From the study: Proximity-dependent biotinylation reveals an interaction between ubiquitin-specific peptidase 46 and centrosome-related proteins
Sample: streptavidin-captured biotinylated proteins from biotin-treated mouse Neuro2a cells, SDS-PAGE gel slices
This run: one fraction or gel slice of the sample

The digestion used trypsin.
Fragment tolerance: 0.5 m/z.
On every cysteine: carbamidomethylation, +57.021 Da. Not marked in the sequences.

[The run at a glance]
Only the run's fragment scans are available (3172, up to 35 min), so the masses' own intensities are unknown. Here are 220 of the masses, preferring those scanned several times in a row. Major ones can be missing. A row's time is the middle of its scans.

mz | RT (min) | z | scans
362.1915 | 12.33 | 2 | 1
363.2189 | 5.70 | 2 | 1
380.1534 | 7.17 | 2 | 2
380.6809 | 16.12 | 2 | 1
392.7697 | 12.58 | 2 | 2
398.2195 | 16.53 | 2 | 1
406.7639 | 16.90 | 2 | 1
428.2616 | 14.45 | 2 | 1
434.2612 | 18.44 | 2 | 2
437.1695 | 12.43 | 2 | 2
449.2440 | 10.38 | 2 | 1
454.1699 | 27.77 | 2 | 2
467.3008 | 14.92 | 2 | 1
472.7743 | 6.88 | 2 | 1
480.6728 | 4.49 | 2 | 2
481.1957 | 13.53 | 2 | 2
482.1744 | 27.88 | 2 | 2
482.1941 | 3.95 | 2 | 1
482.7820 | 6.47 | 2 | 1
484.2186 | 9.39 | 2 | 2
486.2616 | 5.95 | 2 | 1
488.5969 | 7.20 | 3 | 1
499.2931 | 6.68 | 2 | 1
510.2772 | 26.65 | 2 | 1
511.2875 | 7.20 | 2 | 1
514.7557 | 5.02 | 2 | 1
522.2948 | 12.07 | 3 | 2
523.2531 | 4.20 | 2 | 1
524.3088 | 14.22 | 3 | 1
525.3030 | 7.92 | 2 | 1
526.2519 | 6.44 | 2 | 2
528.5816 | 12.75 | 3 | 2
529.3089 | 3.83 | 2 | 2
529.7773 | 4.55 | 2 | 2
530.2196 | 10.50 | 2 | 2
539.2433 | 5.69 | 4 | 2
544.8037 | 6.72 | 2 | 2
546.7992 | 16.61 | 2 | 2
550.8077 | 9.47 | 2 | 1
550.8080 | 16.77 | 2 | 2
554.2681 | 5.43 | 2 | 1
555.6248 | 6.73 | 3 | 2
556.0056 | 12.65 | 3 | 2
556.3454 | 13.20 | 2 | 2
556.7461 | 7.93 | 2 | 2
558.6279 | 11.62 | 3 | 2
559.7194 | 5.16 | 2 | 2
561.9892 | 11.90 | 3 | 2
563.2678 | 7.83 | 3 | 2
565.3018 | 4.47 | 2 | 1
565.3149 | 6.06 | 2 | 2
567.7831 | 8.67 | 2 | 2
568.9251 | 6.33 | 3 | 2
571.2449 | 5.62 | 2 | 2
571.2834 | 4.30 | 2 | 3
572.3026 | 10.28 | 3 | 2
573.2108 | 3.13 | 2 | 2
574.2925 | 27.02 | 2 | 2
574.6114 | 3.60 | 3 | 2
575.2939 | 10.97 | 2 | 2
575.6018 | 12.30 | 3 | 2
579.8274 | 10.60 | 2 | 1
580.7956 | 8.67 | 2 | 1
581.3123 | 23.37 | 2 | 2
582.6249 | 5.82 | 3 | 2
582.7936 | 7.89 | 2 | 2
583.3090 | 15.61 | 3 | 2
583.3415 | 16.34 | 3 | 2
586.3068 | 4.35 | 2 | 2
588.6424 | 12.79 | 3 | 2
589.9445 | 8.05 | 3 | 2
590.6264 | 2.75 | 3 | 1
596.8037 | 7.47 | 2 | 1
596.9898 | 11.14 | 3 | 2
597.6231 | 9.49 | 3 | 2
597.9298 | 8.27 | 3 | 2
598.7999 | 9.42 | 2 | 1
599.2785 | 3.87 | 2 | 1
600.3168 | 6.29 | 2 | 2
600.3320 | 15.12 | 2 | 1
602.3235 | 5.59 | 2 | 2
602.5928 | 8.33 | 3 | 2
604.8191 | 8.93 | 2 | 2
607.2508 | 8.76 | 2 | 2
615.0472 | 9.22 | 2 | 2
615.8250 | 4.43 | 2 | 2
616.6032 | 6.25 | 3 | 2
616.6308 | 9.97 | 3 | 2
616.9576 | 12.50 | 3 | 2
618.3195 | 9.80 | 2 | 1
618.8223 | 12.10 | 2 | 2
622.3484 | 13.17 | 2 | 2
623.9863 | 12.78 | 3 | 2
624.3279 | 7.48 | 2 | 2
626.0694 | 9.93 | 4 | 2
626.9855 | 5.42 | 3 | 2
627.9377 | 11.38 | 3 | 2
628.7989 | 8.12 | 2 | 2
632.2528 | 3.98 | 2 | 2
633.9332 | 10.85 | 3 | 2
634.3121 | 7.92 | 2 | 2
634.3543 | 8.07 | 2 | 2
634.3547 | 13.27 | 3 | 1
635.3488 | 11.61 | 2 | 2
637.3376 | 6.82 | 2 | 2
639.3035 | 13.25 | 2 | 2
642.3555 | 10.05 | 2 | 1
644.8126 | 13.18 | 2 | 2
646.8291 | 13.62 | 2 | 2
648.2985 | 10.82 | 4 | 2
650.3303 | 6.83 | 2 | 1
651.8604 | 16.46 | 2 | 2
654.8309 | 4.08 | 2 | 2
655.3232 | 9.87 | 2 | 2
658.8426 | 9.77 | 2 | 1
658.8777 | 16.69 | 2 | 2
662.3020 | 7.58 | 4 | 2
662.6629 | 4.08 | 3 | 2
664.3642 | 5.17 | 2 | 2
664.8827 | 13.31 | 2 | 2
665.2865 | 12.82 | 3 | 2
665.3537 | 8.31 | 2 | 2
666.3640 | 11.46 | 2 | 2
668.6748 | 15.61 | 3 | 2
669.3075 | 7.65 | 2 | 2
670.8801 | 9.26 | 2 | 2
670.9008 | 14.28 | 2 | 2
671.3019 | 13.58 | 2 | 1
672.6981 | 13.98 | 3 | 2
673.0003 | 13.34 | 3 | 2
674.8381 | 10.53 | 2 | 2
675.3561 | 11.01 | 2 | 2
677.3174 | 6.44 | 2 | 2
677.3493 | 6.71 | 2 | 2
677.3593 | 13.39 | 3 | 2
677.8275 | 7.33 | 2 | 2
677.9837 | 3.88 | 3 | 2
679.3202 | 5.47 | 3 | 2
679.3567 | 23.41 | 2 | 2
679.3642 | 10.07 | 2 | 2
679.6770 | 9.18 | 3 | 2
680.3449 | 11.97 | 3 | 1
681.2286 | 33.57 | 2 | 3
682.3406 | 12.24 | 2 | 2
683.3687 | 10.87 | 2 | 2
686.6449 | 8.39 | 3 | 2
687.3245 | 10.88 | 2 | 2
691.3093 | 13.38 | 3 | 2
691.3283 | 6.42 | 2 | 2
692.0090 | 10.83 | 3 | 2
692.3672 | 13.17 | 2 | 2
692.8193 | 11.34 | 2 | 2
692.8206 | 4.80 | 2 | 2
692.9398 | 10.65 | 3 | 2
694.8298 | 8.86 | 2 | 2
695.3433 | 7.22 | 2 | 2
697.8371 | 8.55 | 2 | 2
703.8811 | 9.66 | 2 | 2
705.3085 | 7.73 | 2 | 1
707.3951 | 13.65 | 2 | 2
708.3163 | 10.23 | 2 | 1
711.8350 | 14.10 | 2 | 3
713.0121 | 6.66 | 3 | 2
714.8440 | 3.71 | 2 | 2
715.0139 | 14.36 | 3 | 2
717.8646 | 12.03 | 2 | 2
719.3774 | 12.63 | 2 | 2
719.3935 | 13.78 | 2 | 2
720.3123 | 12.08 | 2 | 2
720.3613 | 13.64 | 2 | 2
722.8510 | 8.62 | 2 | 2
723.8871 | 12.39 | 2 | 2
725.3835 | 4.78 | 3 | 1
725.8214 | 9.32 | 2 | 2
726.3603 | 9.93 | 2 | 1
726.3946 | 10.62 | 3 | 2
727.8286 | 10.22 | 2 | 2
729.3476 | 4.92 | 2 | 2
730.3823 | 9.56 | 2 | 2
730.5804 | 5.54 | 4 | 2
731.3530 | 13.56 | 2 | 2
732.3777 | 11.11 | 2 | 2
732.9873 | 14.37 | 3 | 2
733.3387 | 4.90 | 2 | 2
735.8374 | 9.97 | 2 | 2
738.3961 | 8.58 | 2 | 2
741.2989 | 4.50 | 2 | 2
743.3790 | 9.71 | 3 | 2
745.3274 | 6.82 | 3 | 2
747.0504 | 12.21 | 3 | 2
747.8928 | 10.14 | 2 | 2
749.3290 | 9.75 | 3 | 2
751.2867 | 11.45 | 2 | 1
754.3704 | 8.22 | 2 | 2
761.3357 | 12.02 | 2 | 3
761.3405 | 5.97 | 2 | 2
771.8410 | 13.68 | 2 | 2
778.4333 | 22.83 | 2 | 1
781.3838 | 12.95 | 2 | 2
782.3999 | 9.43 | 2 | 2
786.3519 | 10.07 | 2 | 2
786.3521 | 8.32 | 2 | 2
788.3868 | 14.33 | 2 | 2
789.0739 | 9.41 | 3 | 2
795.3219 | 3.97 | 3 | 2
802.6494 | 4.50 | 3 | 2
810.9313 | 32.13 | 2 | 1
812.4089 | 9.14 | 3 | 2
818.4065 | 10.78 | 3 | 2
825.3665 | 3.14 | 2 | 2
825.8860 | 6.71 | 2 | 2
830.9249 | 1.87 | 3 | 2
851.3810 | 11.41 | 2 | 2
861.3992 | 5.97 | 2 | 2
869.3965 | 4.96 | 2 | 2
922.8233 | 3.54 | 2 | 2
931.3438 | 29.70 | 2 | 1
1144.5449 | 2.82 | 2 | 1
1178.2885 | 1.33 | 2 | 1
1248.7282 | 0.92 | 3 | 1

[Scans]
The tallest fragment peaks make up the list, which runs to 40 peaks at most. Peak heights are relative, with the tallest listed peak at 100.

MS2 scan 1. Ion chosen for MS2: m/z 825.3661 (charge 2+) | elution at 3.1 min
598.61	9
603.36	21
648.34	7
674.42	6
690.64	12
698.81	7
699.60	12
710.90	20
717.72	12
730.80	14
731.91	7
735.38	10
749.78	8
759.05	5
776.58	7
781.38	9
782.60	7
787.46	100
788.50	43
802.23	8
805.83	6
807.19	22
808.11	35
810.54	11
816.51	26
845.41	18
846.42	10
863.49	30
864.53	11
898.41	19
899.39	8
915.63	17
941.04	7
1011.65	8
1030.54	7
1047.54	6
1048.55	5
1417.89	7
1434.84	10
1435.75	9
Fragment ions:
* 603.36 = y7
* 674.42 = y14(2+)
* 690.64 = y8
* 735.38 = b7
* 787.46 = y9
* 788.50 = y9+i
* 816.51 = p-H2O(2+)
* 845.41 = b8-H2O
* 863.49 = b8
* 864.53 = b8+i
* 915.63 = y10
* 1030.54 = b10-NH3
* 1047.54 = b10
* 1048.55 = b10+i
* 1417.89 = y15-NH3
* 1434.84 = y15
* 1435.75 = y15+i
Leading candidate: SQSSDTEQPSPTSGGGK
Match probability: 0.90
Protein: Eukaryotic translation initiation factor 4B (Eif4b, Q8BGD9)

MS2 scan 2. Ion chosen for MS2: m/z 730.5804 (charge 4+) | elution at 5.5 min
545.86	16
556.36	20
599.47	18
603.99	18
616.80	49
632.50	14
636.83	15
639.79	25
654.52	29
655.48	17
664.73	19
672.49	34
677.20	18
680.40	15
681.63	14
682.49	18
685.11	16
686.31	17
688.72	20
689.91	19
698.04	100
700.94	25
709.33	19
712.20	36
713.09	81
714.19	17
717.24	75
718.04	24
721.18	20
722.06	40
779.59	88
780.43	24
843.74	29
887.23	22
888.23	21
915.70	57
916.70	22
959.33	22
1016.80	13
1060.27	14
Fragment ions:
* 545.86 = b11(2+)
* 603.99 = y11(2+)
* 654.52 = y12(2+)
* 698.04 = y13(2+)
* 779.59 = y14(2+)
* 843.74 = y15(2+)
* 915.70 = y17(2+)
* 959.33 = y18(2+)
* 1016.80 = y19(2+)
* 1060.27 = y20(2+)
Leading candidate: LSHTSSTSSDSGSQYSTSSQSTFVAHSR
Match probability: 0.90
Protein: FERM domain-containing protein 4A (Frmd4a, Q8BIE6)

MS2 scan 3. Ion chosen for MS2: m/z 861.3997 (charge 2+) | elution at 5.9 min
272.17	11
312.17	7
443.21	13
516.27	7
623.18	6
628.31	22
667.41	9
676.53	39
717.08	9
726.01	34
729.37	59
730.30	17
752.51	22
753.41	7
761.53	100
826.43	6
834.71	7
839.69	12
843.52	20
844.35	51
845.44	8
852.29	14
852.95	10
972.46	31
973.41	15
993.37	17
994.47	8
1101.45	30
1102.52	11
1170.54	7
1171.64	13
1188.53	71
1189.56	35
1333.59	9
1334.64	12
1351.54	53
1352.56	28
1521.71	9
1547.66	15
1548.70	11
Fragment ions:
* 272.17 = b3
* 312.17 = y2
* 443.21 = y3
* 516.27 = b5-H2O
* 628.31 = y5
* 667.41 = y11-H2O(2+)
* 676.53 = y11(2+)
* 726.01 = y12(2+)
* 729.37 = y6
* 730.30 = y6+i
* 752.51 = y13-H2O(2+)
* 761.53 = y13(2+)
* 826.43 = y7-H2O
* 844.35 = y7
* 845.44 = y7+i
* 852.29 = p-H2O(2+)
* 972.46 = y8
* 973.41 = y8+i
* 993.37 = b9
* 994.47 = b9+i
* 1101.45 = y9
* 1102.52 = y9+i
* 1170.54 = y10-H2O
* 1188.53 = y10
* 1189.56 = y10+i
* 1333.59 = y11-H2O
* 1351.54 = y11
* 1352.56 = y11+i
* 1521.71 = y13
* 1547.66 = b14
* 1548.70 = b14+i
Leading candidate: TVAVYSEQDTGQMHR
Match probability: 0.99
Protein: Pyruvate carboxylase, mitochondrial (Pc, Q05920)

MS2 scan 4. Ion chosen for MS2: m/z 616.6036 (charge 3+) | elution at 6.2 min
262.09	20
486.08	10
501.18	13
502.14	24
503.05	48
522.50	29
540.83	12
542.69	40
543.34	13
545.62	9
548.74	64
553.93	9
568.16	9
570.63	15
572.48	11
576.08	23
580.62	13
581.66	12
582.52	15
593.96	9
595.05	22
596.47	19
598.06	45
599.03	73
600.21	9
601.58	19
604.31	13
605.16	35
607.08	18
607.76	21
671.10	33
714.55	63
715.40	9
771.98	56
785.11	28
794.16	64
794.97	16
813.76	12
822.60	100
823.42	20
Fragment ions:
* 262.09 = y2
* 548.74 = y14(3+)
* 553.93 = y9(2+)
* 604.31 = y5
* 605.16 = b6
* 671.10 = y11(2+)
* 714.55 = y12(2+)
* 771.98 = y13(2+)
* 794.16 = b14(2+)
* 822.60 = y14(2+)
Leading candidate: GFTDSPHYSDHLNDSR
Match probability: 0.99
Protein: Transcription factor 12 (Tcf12, Q61286)

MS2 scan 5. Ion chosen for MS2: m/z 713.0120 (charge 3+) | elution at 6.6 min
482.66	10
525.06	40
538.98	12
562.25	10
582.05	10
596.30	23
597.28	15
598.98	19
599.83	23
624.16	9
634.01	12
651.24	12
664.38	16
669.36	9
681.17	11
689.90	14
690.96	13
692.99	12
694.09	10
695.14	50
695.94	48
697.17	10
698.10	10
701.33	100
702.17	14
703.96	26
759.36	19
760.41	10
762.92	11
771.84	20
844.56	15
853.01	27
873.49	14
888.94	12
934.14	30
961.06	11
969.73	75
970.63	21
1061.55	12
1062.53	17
Fragment ions:
* 538.98 = b10(2+)
* 562.25 = b5
* 596.30 = y5
* 689.90 = b13(2+)
* 759.36 = y6
* 760.41 = y6+i
* 771.84 = b14(2+)
* 873.49 = y7
* 934.14 = y16(2+)
* 969.73 = y17(2+)
* 1061.55 = y9
Leading candidate: AQAYQTGKDISTNYYASQK
Match probability: 0.99
Protein: Endoplasmin (Hsp90b1, P08113)

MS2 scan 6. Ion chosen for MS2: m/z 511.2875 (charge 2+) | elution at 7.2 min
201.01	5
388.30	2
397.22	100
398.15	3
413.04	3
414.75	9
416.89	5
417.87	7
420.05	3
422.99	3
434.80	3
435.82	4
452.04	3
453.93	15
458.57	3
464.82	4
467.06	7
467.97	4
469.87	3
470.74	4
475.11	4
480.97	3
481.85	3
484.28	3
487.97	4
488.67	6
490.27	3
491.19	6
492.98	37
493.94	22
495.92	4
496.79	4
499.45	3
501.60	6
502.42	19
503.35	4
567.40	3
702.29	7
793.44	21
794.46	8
Fragment ions:
* 201.01 = a2
* 397.22 = y7(2+)
* 453.93 = y8(2+)
* 502.42 = p-H2O(2+)
* 567.40 = y5
* 793.44 = y7
* 794.46 = y7+i
Leading candidate: DLPEHAVLK
Match probability: 0.85
Protein: Heterogeneous nuclear ribonucleoprotein U (Hnrnpu, Q8VEK3)

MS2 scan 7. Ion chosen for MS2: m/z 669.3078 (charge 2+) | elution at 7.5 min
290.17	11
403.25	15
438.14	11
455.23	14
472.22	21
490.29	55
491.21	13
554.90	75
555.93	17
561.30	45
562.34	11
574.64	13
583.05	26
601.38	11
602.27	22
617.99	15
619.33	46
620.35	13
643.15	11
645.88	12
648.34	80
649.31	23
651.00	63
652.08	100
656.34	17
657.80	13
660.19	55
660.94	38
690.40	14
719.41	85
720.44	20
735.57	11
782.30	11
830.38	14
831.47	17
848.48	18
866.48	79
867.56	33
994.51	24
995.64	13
Fragment ions:
* 290.17 = y2
* 403.25 = y3
* 455.23 = b4-NH3
* 472.22 = b4
* 490.29 = y4
* 491.21 = y4+i
* 554.90 = y10(2+)
* 561.30 = y5
* 562.34 = y5+i
* 602.27 = b5-NH3
* 619.33 = b5
* 620.35 = b5+i
* 648.34 = y6
* 649.31 = y6+i
* 660.19 = p-H2O(2+)
* 690.40 = b6
* 719.41 = y7
* 720.44 = y7+i
* 830.38 = b8-H2O
* 848.48 = b8 or y8-H2O
* 866.48 = y8
* 867.56 = y8+i
* 994.51 = y9
* 995.64 = y9+i
Leading candidate: DNNQFASASLDR
Match probability: 0.99
Protein: Coatomer subunit beta' (Copb2, O55029)

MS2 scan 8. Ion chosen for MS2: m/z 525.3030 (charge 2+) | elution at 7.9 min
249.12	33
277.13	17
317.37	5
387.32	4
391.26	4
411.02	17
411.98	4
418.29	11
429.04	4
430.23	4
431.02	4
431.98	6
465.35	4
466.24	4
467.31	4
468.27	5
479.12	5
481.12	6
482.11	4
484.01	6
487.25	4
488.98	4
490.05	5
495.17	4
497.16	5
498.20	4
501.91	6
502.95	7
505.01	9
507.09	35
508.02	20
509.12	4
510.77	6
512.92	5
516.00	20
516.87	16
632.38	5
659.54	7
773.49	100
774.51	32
Fragment ions:
* 249.12 = a2
* 277.13 = b2
* 317.37 = y3
* 391.26 = b3
* 418.29 = y4
* 632.38 = b5
* 659.54 = y6
* 773.49 = y7
* 774.51 = y7+i
Leading candidate: YINQLTVAK
Match probability: 0.95
Protein: Sorting nexin-25 (Snx25, Q3ZT31)

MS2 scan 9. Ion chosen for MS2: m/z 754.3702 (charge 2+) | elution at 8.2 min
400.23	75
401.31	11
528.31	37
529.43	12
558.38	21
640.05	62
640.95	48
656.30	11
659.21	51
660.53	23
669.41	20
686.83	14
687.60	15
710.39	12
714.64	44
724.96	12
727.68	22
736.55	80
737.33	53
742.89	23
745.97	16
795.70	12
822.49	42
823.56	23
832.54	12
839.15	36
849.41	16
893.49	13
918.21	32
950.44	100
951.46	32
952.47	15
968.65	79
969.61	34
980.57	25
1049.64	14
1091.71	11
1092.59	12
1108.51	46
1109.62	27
Fragment ions:
* 400.23 = y4
* 401.31 = y4+i
* 528.31 = y5
* 529.43 = y5+i
* 558.38 = b6
* 659.21 = y6
* 669.41 = y13(2+) or b8-NH3
* 822.49 = y7
* 823.56 = y7+i
* 849.41 = b9
* 893.49 = y8
* 950.44 = y9
* 951.46 = y9+i
* 980.57 = b10
* 1049.64 = y10
* 1108.51 = b11
* 1109.62 = b11+i
Leading candidate: AVSSNVGAYMQPGAR
Match probability: 0.99
Protein: Tuftelin-interacting protein 11 (Tfip11, Q9ERA6)

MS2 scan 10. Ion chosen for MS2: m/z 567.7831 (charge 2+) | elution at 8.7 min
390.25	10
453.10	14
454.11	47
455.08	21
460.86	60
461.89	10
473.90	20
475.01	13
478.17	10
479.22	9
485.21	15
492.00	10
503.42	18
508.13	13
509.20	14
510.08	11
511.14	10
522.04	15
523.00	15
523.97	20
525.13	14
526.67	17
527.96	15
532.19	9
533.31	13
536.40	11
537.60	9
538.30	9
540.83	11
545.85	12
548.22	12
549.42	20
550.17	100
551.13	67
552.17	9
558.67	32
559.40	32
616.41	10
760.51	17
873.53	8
Fragment ions:
* 390.25 = y3
* 460.86 = y8(2+)
* 503.42 = y4
* 558.67 = p-H2O(2+)
* 616.41 = y5
* 760.51 = y7
* 873.53 = b8
Leading candidate: DVCGSLLQSR
Match probability: 0.99
Protein: F-box only protein 30 (Fbxo30, Q8BJL1)

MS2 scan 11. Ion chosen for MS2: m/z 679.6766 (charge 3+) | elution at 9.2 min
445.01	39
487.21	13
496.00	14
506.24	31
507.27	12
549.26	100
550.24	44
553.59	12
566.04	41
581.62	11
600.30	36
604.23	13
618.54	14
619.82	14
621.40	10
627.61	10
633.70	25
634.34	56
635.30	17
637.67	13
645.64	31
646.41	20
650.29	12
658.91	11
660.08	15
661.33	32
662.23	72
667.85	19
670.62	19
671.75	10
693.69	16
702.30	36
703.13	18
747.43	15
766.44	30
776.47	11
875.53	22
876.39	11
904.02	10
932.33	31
Fragment ions:
* 496.00 = b9(2+)
* 506.24 = y4
* 507.27 = y4+i
* 553.59 = b10(2+)
* 634.34 = y5
* 635.30 = y5+i
* 645.64 = b12(2+)
* 702.30 = b13(2+)
* 747.43 = y6
* 766.44 = b14(2+)
* 776.47 = b7
* 875.53 = y7 or b16(2+)
* 932.33 = b17(2+) or y8
Leading candidate: IHNANPELTDGQIQAM[Oxidation]LR
Match probability: 0.99
Protein: Acetyl-CoA carboxylase 1 (Acaca, Q5SWU9)

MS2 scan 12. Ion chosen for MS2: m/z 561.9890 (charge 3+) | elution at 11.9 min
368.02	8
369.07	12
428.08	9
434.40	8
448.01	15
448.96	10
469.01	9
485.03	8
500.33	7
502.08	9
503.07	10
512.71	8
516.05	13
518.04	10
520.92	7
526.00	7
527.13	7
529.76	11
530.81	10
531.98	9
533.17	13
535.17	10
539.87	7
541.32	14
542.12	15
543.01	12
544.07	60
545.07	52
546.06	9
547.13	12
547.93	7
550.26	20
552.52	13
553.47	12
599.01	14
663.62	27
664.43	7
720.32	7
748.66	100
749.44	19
Fragment ions:
* 434.40 = y8(2+)
* 485.03 = y9(2+)
* 599.01 = y11(2+)
* 663.62 = y12(2+)
* 748.66 = y14(2+)
Leading candidate: STGLELDTPSLVPVKK
Match probability: 0.90
Protein: Serine/threonine-protein phosphatase 1 regulatory subunit 10 (Ppp1r10, Q80W00)

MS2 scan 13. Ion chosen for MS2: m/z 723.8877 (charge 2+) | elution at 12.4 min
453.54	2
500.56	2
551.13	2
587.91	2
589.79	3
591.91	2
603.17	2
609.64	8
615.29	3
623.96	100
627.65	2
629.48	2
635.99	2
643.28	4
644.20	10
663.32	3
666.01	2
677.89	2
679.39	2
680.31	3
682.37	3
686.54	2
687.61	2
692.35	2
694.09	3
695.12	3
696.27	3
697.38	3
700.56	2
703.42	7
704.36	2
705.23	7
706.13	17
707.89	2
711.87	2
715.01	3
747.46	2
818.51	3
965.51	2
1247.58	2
Fragment ions:
* 551.13 = y4
* 623.96 = y11(2+)
* 680.31 = y12(2+)
* 682.37 = b7-H2O
* 715.01 = p-H2O(2+)
* 747.46 = y6
* 818.51 = y7
* 965.51 = y8
Leading candidate: SIPLAM[Oxidation]APVFEQK
Match probability: 0.98
Protein: Coatomer subunit gamma-2 (Copg2, Q9QXK3)

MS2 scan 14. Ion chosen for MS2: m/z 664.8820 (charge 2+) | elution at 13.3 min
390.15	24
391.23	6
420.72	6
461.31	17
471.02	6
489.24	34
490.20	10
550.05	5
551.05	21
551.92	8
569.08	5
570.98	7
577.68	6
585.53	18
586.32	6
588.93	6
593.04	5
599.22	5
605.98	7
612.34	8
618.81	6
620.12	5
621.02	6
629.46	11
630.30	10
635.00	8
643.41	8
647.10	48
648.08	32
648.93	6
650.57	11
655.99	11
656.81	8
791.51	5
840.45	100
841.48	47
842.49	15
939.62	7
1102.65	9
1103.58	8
Fragment ions:
* 390.15 = b3
* 391.23 = b3+i
* 420.72 = y8(2+)
* 461.31 = a4
* 489.24 = b4
* 490.20 = b4+i
* 612.34 = y6-H2O
* 655.99 = p-H2O(2+)
* 840.45 = y8
* 841.48 = y8+i
* 939.62 = y9
* 1102.65 = y10
Leading candidate: IIYVPLPDAATR
Match probability: 0.90
Protein: ATPase family gene 2 protein homolog A (Afg2a, Q3UMC0)

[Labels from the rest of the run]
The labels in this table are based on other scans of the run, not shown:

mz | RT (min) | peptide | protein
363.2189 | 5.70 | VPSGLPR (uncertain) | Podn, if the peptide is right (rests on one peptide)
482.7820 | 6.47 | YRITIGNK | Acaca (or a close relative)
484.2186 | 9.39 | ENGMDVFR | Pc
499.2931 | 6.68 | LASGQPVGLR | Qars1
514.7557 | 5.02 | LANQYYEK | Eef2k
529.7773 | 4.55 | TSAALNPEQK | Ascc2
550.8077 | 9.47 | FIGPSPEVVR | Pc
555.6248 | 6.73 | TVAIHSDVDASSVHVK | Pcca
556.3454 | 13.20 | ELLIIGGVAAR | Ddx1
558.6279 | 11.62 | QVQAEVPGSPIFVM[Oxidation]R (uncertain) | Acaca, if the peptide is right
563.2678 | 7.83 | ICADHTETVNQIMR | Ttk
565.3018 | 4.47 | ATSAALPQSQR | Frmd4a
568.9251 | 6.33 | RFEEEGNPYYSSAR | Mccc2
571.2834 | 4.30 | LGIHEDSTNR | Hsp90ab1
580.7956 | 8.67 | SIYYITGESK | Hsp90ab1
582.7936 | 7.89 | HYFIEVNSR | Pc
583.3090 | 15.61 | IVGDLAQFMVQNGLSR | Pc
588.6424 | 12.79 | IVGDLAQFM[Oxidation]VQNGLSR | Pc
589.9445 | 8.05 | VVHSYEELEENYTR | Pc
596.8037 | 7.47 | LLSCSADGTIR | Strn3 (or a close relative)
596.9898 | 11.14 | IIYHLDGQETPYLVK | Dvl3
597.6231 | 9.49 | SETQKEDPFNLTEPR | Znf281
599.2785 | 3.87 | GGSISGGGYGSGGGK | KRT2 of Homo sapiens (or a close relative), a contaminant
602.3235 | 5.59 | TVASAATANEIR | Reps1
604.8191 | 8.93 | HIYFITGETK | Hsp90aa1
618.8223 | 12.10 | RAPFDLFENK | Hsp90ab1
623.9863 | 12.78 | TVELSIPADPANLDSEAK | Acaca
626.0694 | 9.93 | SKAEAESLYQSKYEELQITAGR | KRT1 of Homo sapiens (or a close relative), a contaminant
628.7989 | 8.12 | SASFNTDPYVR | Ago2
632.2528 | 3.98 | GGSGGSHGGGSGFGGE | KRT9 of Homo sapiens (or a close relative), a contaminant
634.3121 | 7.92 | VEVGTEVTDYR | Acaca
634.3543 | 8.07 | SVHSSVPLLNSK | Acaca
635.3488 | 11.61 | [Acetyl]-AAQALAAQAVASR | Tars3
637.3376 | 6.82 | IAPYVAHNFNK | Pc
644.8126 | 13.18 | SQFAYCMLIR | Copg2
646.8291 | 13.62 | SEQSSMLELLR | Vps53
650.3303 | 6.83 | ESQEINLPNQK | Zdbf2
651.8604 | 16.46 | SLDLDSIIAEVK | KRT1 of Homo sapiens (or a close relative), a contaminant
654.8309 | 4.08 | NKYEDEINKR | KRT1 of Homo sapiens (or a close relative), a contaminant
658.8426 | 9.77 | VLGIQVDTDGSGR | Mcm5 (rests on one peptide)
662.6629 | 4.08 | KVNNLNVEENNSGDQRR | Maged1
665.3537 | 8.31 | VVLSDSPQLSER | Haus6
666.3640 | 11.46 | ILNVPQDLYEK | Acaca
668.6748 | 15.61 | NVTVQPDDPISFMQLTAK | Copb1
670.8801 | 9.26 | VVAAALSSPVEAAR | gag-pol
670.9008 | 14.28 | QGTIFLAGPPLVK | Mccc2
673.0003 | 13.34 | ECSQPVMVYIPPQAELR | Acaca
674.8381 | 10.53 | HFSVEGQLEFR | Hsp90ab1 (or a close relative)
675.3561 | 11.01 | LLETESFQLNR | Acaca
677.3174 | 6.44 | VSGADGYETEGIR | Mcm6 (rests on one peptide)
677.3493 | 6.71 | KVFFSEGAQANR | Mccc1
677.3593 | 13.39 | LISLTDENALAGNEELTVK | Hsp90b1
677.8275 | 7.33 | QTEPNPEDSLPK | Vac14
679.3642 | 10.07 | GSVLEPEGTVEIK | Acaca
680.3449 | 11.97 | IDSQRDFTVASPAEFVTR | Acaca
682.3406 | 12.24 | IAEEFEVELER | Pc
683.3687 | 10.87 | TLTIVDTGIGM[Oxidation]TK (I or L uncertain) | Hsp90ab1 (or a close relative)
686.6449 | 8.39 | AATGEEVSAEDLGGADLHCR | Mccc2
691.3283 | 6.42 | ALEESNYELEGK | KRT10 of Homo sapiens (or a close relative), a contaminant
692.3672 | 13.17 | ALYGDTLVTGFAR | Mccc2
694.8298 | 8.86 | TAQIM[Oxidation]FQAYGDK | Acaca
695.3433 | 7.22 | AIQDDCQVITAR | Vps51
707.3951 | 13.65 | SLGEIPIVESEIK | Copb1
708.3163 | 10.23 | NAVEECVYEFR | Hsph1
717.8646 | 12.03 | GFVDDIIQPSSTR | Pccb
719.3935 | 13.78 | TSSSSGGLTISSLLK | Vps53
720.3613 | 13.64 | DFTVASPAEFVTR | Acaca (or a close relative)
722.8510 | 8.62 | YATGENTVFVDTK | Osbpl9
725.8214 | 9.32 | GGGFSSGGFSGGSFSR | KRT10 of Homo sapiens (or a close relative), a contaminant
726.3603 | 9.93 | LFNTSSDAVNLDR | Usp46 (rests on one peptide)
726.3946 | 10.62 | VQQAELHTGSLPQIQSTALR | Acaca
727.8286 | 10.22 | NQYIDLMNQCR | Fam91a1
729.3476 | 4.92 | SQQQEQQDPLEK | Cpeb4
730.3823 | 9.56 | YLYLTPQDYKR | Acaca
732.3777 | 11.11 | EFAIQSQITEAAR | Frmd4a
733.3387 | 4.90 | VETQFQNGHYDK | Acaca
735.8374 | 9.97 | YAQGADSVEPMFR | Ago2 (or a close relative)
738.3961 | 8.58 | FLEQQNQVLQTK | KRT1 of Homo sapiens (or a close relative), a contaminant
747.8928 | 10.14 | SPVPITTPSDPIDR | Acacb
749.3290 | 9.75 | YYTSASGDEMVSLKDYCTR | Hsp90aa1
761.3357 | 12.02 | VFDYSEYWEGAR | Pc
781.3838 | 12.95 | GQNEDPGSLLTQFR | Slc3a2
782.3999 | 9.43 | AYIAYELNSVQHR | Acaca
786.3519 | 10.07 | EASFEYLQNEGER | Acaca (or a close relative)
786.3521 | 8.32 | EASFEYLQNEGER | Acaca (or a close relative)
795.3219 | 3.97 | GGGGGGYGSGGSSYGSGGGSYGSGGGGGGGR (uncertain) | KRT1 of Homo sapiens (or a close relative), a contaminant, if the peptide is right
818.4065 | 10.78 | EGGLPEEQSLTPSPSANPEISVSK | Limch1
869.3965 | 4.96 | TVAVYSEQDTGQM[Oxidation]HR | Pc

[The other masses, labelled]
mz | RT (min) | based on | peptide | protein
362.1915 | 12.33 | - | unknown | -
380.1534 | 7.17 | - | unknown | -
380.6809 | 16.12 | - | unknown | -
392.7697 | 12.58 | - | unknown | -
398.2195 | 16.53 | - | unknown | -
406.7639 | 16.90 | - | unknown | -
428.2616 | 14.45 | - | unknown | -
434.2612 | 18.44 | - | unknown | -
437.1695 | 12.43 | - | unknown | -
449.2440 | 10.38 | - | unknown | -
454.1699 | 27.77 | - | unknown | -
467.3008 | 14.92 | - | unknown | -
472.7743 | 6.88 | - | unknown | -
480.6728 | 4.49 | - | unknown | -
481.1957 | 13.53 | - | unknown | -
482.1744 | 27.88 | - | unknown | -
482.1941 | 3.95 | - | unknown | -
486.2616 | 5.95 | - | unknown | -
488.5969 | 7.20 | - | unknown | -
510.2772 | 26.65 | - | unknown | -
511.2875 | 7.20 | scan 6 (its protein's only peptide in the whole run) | DLPEHAVLK | Hnrnpu (rests on one peptide)
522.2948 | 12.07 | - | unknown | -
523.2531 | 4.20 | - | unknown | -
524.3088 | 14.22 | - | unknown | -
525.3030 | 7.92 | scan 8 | YINQLTVAK | Snx25
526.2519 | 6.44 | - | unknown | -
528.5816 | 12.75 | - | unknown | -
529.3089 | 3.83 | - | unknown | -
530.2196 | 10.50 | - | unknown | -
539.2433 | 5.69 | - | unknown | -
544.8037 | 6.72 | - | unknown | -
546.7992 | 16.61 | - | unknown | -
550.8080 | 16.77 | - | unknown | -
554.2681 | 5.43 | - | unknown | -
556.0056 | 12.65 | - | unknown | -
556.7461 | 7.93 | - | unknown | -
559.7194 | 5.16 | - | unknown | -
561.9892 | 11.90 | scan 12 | STGLELDTPSLVPVKK | Ppp1r10
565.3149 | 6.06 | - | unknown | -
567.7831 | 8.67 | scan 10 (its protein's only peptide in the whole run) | DVCGSLLQSR | Fbxo30 (rests on one peptide)
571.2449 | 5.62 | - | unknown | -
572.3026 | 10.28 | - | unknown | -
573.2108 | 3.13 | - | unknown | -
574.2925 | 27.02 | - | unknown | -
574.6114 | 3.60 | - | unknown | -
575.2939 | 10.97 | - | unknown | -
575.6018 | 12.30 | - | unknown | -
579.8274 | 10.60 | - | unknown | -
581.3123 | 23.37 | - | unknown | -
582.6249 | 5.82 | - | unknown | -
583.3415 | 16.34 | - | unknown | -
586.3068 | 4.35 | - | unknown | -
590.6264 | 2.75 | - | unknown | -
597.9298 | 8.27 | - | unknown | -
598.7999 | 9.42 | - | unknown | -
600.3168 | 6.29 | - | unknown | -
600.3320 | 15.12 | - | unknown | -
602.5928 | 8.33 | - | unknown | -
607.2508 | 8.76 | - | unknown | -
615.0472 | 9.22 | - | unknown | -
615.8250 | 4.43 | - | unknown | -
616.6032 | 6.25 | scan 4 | GFTDSPHYSDHLNDSR | Tcf12
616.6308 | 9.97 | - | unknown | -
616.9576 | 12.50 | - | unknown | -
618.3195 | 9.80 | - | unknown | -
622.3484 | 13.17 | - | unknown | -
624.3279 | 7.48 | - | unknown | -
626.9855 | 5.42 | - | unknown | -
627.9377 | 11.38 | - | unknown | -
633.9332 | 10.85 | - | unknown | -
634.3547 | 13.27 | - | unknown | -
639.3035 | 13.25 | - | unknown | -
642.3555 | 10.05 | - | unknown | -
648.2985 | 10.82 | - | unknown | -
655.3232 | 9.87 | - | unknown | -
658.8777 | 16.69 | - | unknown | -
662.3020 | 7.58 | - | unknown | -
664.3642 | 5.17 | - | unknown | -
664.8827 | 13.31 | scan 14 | IIYVPLPDAATR | Afg2a
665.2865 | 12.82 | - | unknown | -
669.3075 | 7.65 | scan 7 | DNNQFASASLDR | Copb2
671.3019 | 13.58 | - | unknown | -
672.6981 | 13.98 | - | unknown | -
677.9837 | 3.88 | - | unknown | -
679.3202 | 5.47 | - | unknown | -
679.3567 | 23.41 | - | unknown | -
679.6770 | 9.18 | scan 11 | IHNANPELTDGQIQAM[Oxidation]LR | Acaca
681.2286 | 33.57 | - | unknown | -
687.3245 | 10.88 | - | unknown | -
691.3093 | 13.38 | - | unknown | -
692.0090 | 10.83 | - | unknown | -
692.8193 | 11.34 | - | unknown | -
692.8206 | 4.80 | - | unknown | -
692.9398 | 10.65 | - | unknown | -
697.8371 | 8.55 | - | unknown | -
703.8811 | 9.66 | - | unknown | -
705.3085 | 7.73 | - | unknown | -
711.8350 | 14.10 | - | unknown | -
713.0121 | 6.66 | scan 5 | AQAYQTGKDISTNYYASQK | Hsp90b1
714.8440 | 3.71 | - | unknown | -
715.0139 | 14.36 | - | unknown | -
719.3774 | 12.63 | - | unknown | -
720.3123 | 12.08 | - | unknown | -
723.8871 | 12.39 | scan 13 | SIPLAM[Oxidation]APVFEQK | Copg2
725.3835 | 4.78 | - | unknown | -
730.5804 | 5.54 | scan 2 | LSHTSSTSSDSGSQYSTSSQSTFVAHSR | Frmd4a
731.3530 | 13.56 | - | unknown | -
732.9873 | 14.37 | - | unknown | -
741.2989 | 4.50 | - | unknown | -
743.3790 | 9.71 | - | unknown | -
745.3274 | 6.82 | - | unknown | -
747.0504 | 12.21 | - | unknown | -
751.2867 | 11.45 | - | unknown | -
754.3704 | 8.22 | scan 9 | AVSSNVGAYMQPGAR | Tfip11
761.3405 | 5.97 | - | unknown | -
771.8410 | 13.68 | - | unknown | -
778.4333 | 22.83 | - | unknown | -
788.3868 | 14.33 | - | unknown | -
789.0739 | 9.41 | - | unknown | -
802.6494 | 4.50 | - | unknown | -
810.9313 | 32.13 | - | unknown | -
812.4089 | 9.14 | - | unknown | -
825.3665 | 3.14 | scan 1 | SQSSDTEQPSPTSGGGK | Eif4b
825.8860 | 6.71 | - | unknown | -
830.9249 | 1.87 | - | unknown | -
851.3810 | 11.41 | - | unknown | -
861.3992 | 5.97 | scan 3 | TVAVYSEQDTGQMHR | Pc
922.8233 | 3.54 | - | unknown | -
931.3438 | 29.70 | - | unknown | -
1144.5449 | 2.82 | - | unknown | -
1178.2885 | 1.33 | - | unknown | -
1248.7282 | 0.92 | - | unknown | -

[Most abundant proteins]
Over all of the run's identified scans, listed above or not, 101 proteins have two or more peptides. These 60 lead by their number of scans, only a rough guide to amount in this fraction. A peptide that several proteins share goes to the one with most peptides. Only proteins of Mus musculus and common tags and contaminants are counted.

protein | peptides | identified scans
Acetyl-CoA carboxylase 1 (Acaca, Q5SWU9) | 80 | 114
Pyruvate carboxylase, mitochondrial (Pc, Q05920) | 62 | 106
Heat shock protein HSP 90-beta (Hsp90ab1, P11499) | 29 | 39
Keratin, type II cytoskeletal 1 (KRT1, P04264, Homo sapiens), a common contaminant | 26 | 36
A-kinase anchor protein 8 (Akap8, Q9DBR0) | 20 | 22
Endoplasmin (Hsp90b1, P08113) | 18 | 20
Keratin, type I cytoskeletal 9 (KRT9, P35527, Homo sapiens), a common contaminant | 16 | 19
Keratin, type I cytoskeletal 10 (KRT10, P13645, Homo sapiens), a common contaminant | 13 | 19
Methylcrotonoyl-CoA carboxylase subunit alpha, mitochondrial (Mccc1, Q99MR8) | 17 | 18
Keratin, type II cytoskeletal 2 epidermal (KRT2, P35908, Homo sapiens), a common contaminant | 16 | 18
Coatomer subunit gamma-2 (Copg2, Q9QXK3) | 13 | 17
Segment polarity protein dishevelled homolog DVL-2 (Dvl2, Q60838) | 15 | 15
Coatomer subunit beta' (Copb2, O55029) | 14 | 15
Propionyl-CoA carboxylase alpha chain, mitochondrial (Pcca, Q91ZA3) | 12 | 15
Heat shock protein 105 kDa (Hsph1, Q61699) | 13 | 14
Coatomer subunit beta (Copb1, Q9JIF7) | 11 | 14
Melanoma-associated antigen D1 (Maged1, Q9QYH6) | 11 | 13
Trypsin (P00761, Sus scrofa), a common contaminant | 2 | 13
Protein CIP2A (Cip2a, Q8BWY9) | 11 | 12
Cold shock domain-containing protein E1 (Csde1, Q91W50) | 10 | 11
WD repeat-containing protein 48 (Wdr48, Q8BH57) | 10 | 11
Methylcrotonoyl-CoA carboxylase beta chain, mitochondrial (Mccc2, Q3ULD5) | 7 | 11
Heat shock protein HSP 90-alpha (Hsp90aa1, P07901) | 9 | 10
Protein argonaute-2 (Ago2, Q8CJG0) | 8 | 10
Striatin-3 (Strn3, Q9ERG2) | 9 | 9
Propionyl-CoA carboxylase beta chain, mitochondrial (Pccb, Q99MN9) | 8 | 9
Lipoamide acyltransferase component of branched-chain alpha-keto acid dehydrogenase complex, mitochondrial (Dbt, P53395) | 8 | 8
26S proteasome non-ATPase regulatory subunit 2 (Psmd2, Q8VDM4) | 7 | 8
ATP-dependent RNA helicase DHX15 (Dhx15, O35286) | 7 | 7
Eukaryotic translation initiation factor 3 subunit B (Eif3b, Q8JZQ9) | 7 | 7
Dual specificity protein kinase TTK (Ttk, P35761) | 6 | 7
FERM domain-containing protein 4A (Frmd4a, Q8BIE6) | 5 | 7
Putative gag-pol protein (gag-pol, Q1W5W7) | 5 | 7
Methionine--tRNA ligase, cytoplasmic (Mars1, Q68FL6) | 6 | 6
ATPase family gene 2 protein homolog A (Afg2a, Q3UMC0) | 6 | 6
Sorting nexin-25 (Snx25, Q3ZT31) | 6 | 6
Amino acid transporter heavy chain SLC3A2 (Slc3a2, P10852) | 5 | 6
Activating signal cointegrator 1 complex subunit 2 (Ascc2, Q91WR3) | 5 | 6
ATP-dependent RNA helicase DDX1 (Ddx1, Q91VR5) | 5 | 6
Segment polarity protein dishevelled homolog DVL-3 (Dvl3, Q61062) | 5 | 5
Major vault protein (Mvp, Q9EQK5) | 5 | 5
LIM and calponin homology domains-containing protein 1 (Limch1, Q3UH68) | 5 | 5
Nucleolin (Ncl, P09405) | 5 | 5
Glutamine--tRNA ligase (Qars1, Q8BML9) | 5 | 5
Biotin--protein ligase (Hlcs, Q920N2) | 5 | 5
DBF4-type zinc finger-containing protein 2 homolog (Zdbf2, Q5SS00) | 5 | 5
Protein FAM91A1 (Fam91a1, Q3UVG3) | 4 | 5
Vacuolar protein sorting-associated protein 51 homolog (Vps51, Q3UVL4) | 4 | 5
Oxysterol-binding protein-related protein 9 (Osbpl9, A2A8Z1) | 4 | 5
Elongation factor 2 (Eef2, P58252) | 4 | 4
Striatin-4 (Strn4, P58404) | 4 | 4
Gamma-tubulin complex component 2 (Tubgcp2, Q921G8) | 4 | 4
Transferrin receptor protein 1 (Tfrc, Q62351) | 4 | 4
Striatin-interacting protein 1 (Strip1, Q8C079) | 4 | 4
Pyridoxal-dependent decarboxylase domain-containing protein 1 (Pdxdc1, Q99K01) | 4 | 4
Gephyrin (Gphn, Q8BUV3) | 4 | 4
Cytoplasmic polyadenylation element-binding protein 4 (Cpeb4, Q7TN98) | 3 | 4
Transcription factor 12 (Tcf12, Q61286) | 3 | 4
Serine/threonine-protein phosphatase 1 regulatory subunit 10 (Ppp1r10, Q80W00) | 3 | 4
Transcription intermediary factor 1-beta (Trim28, Q62318) | 3 | 3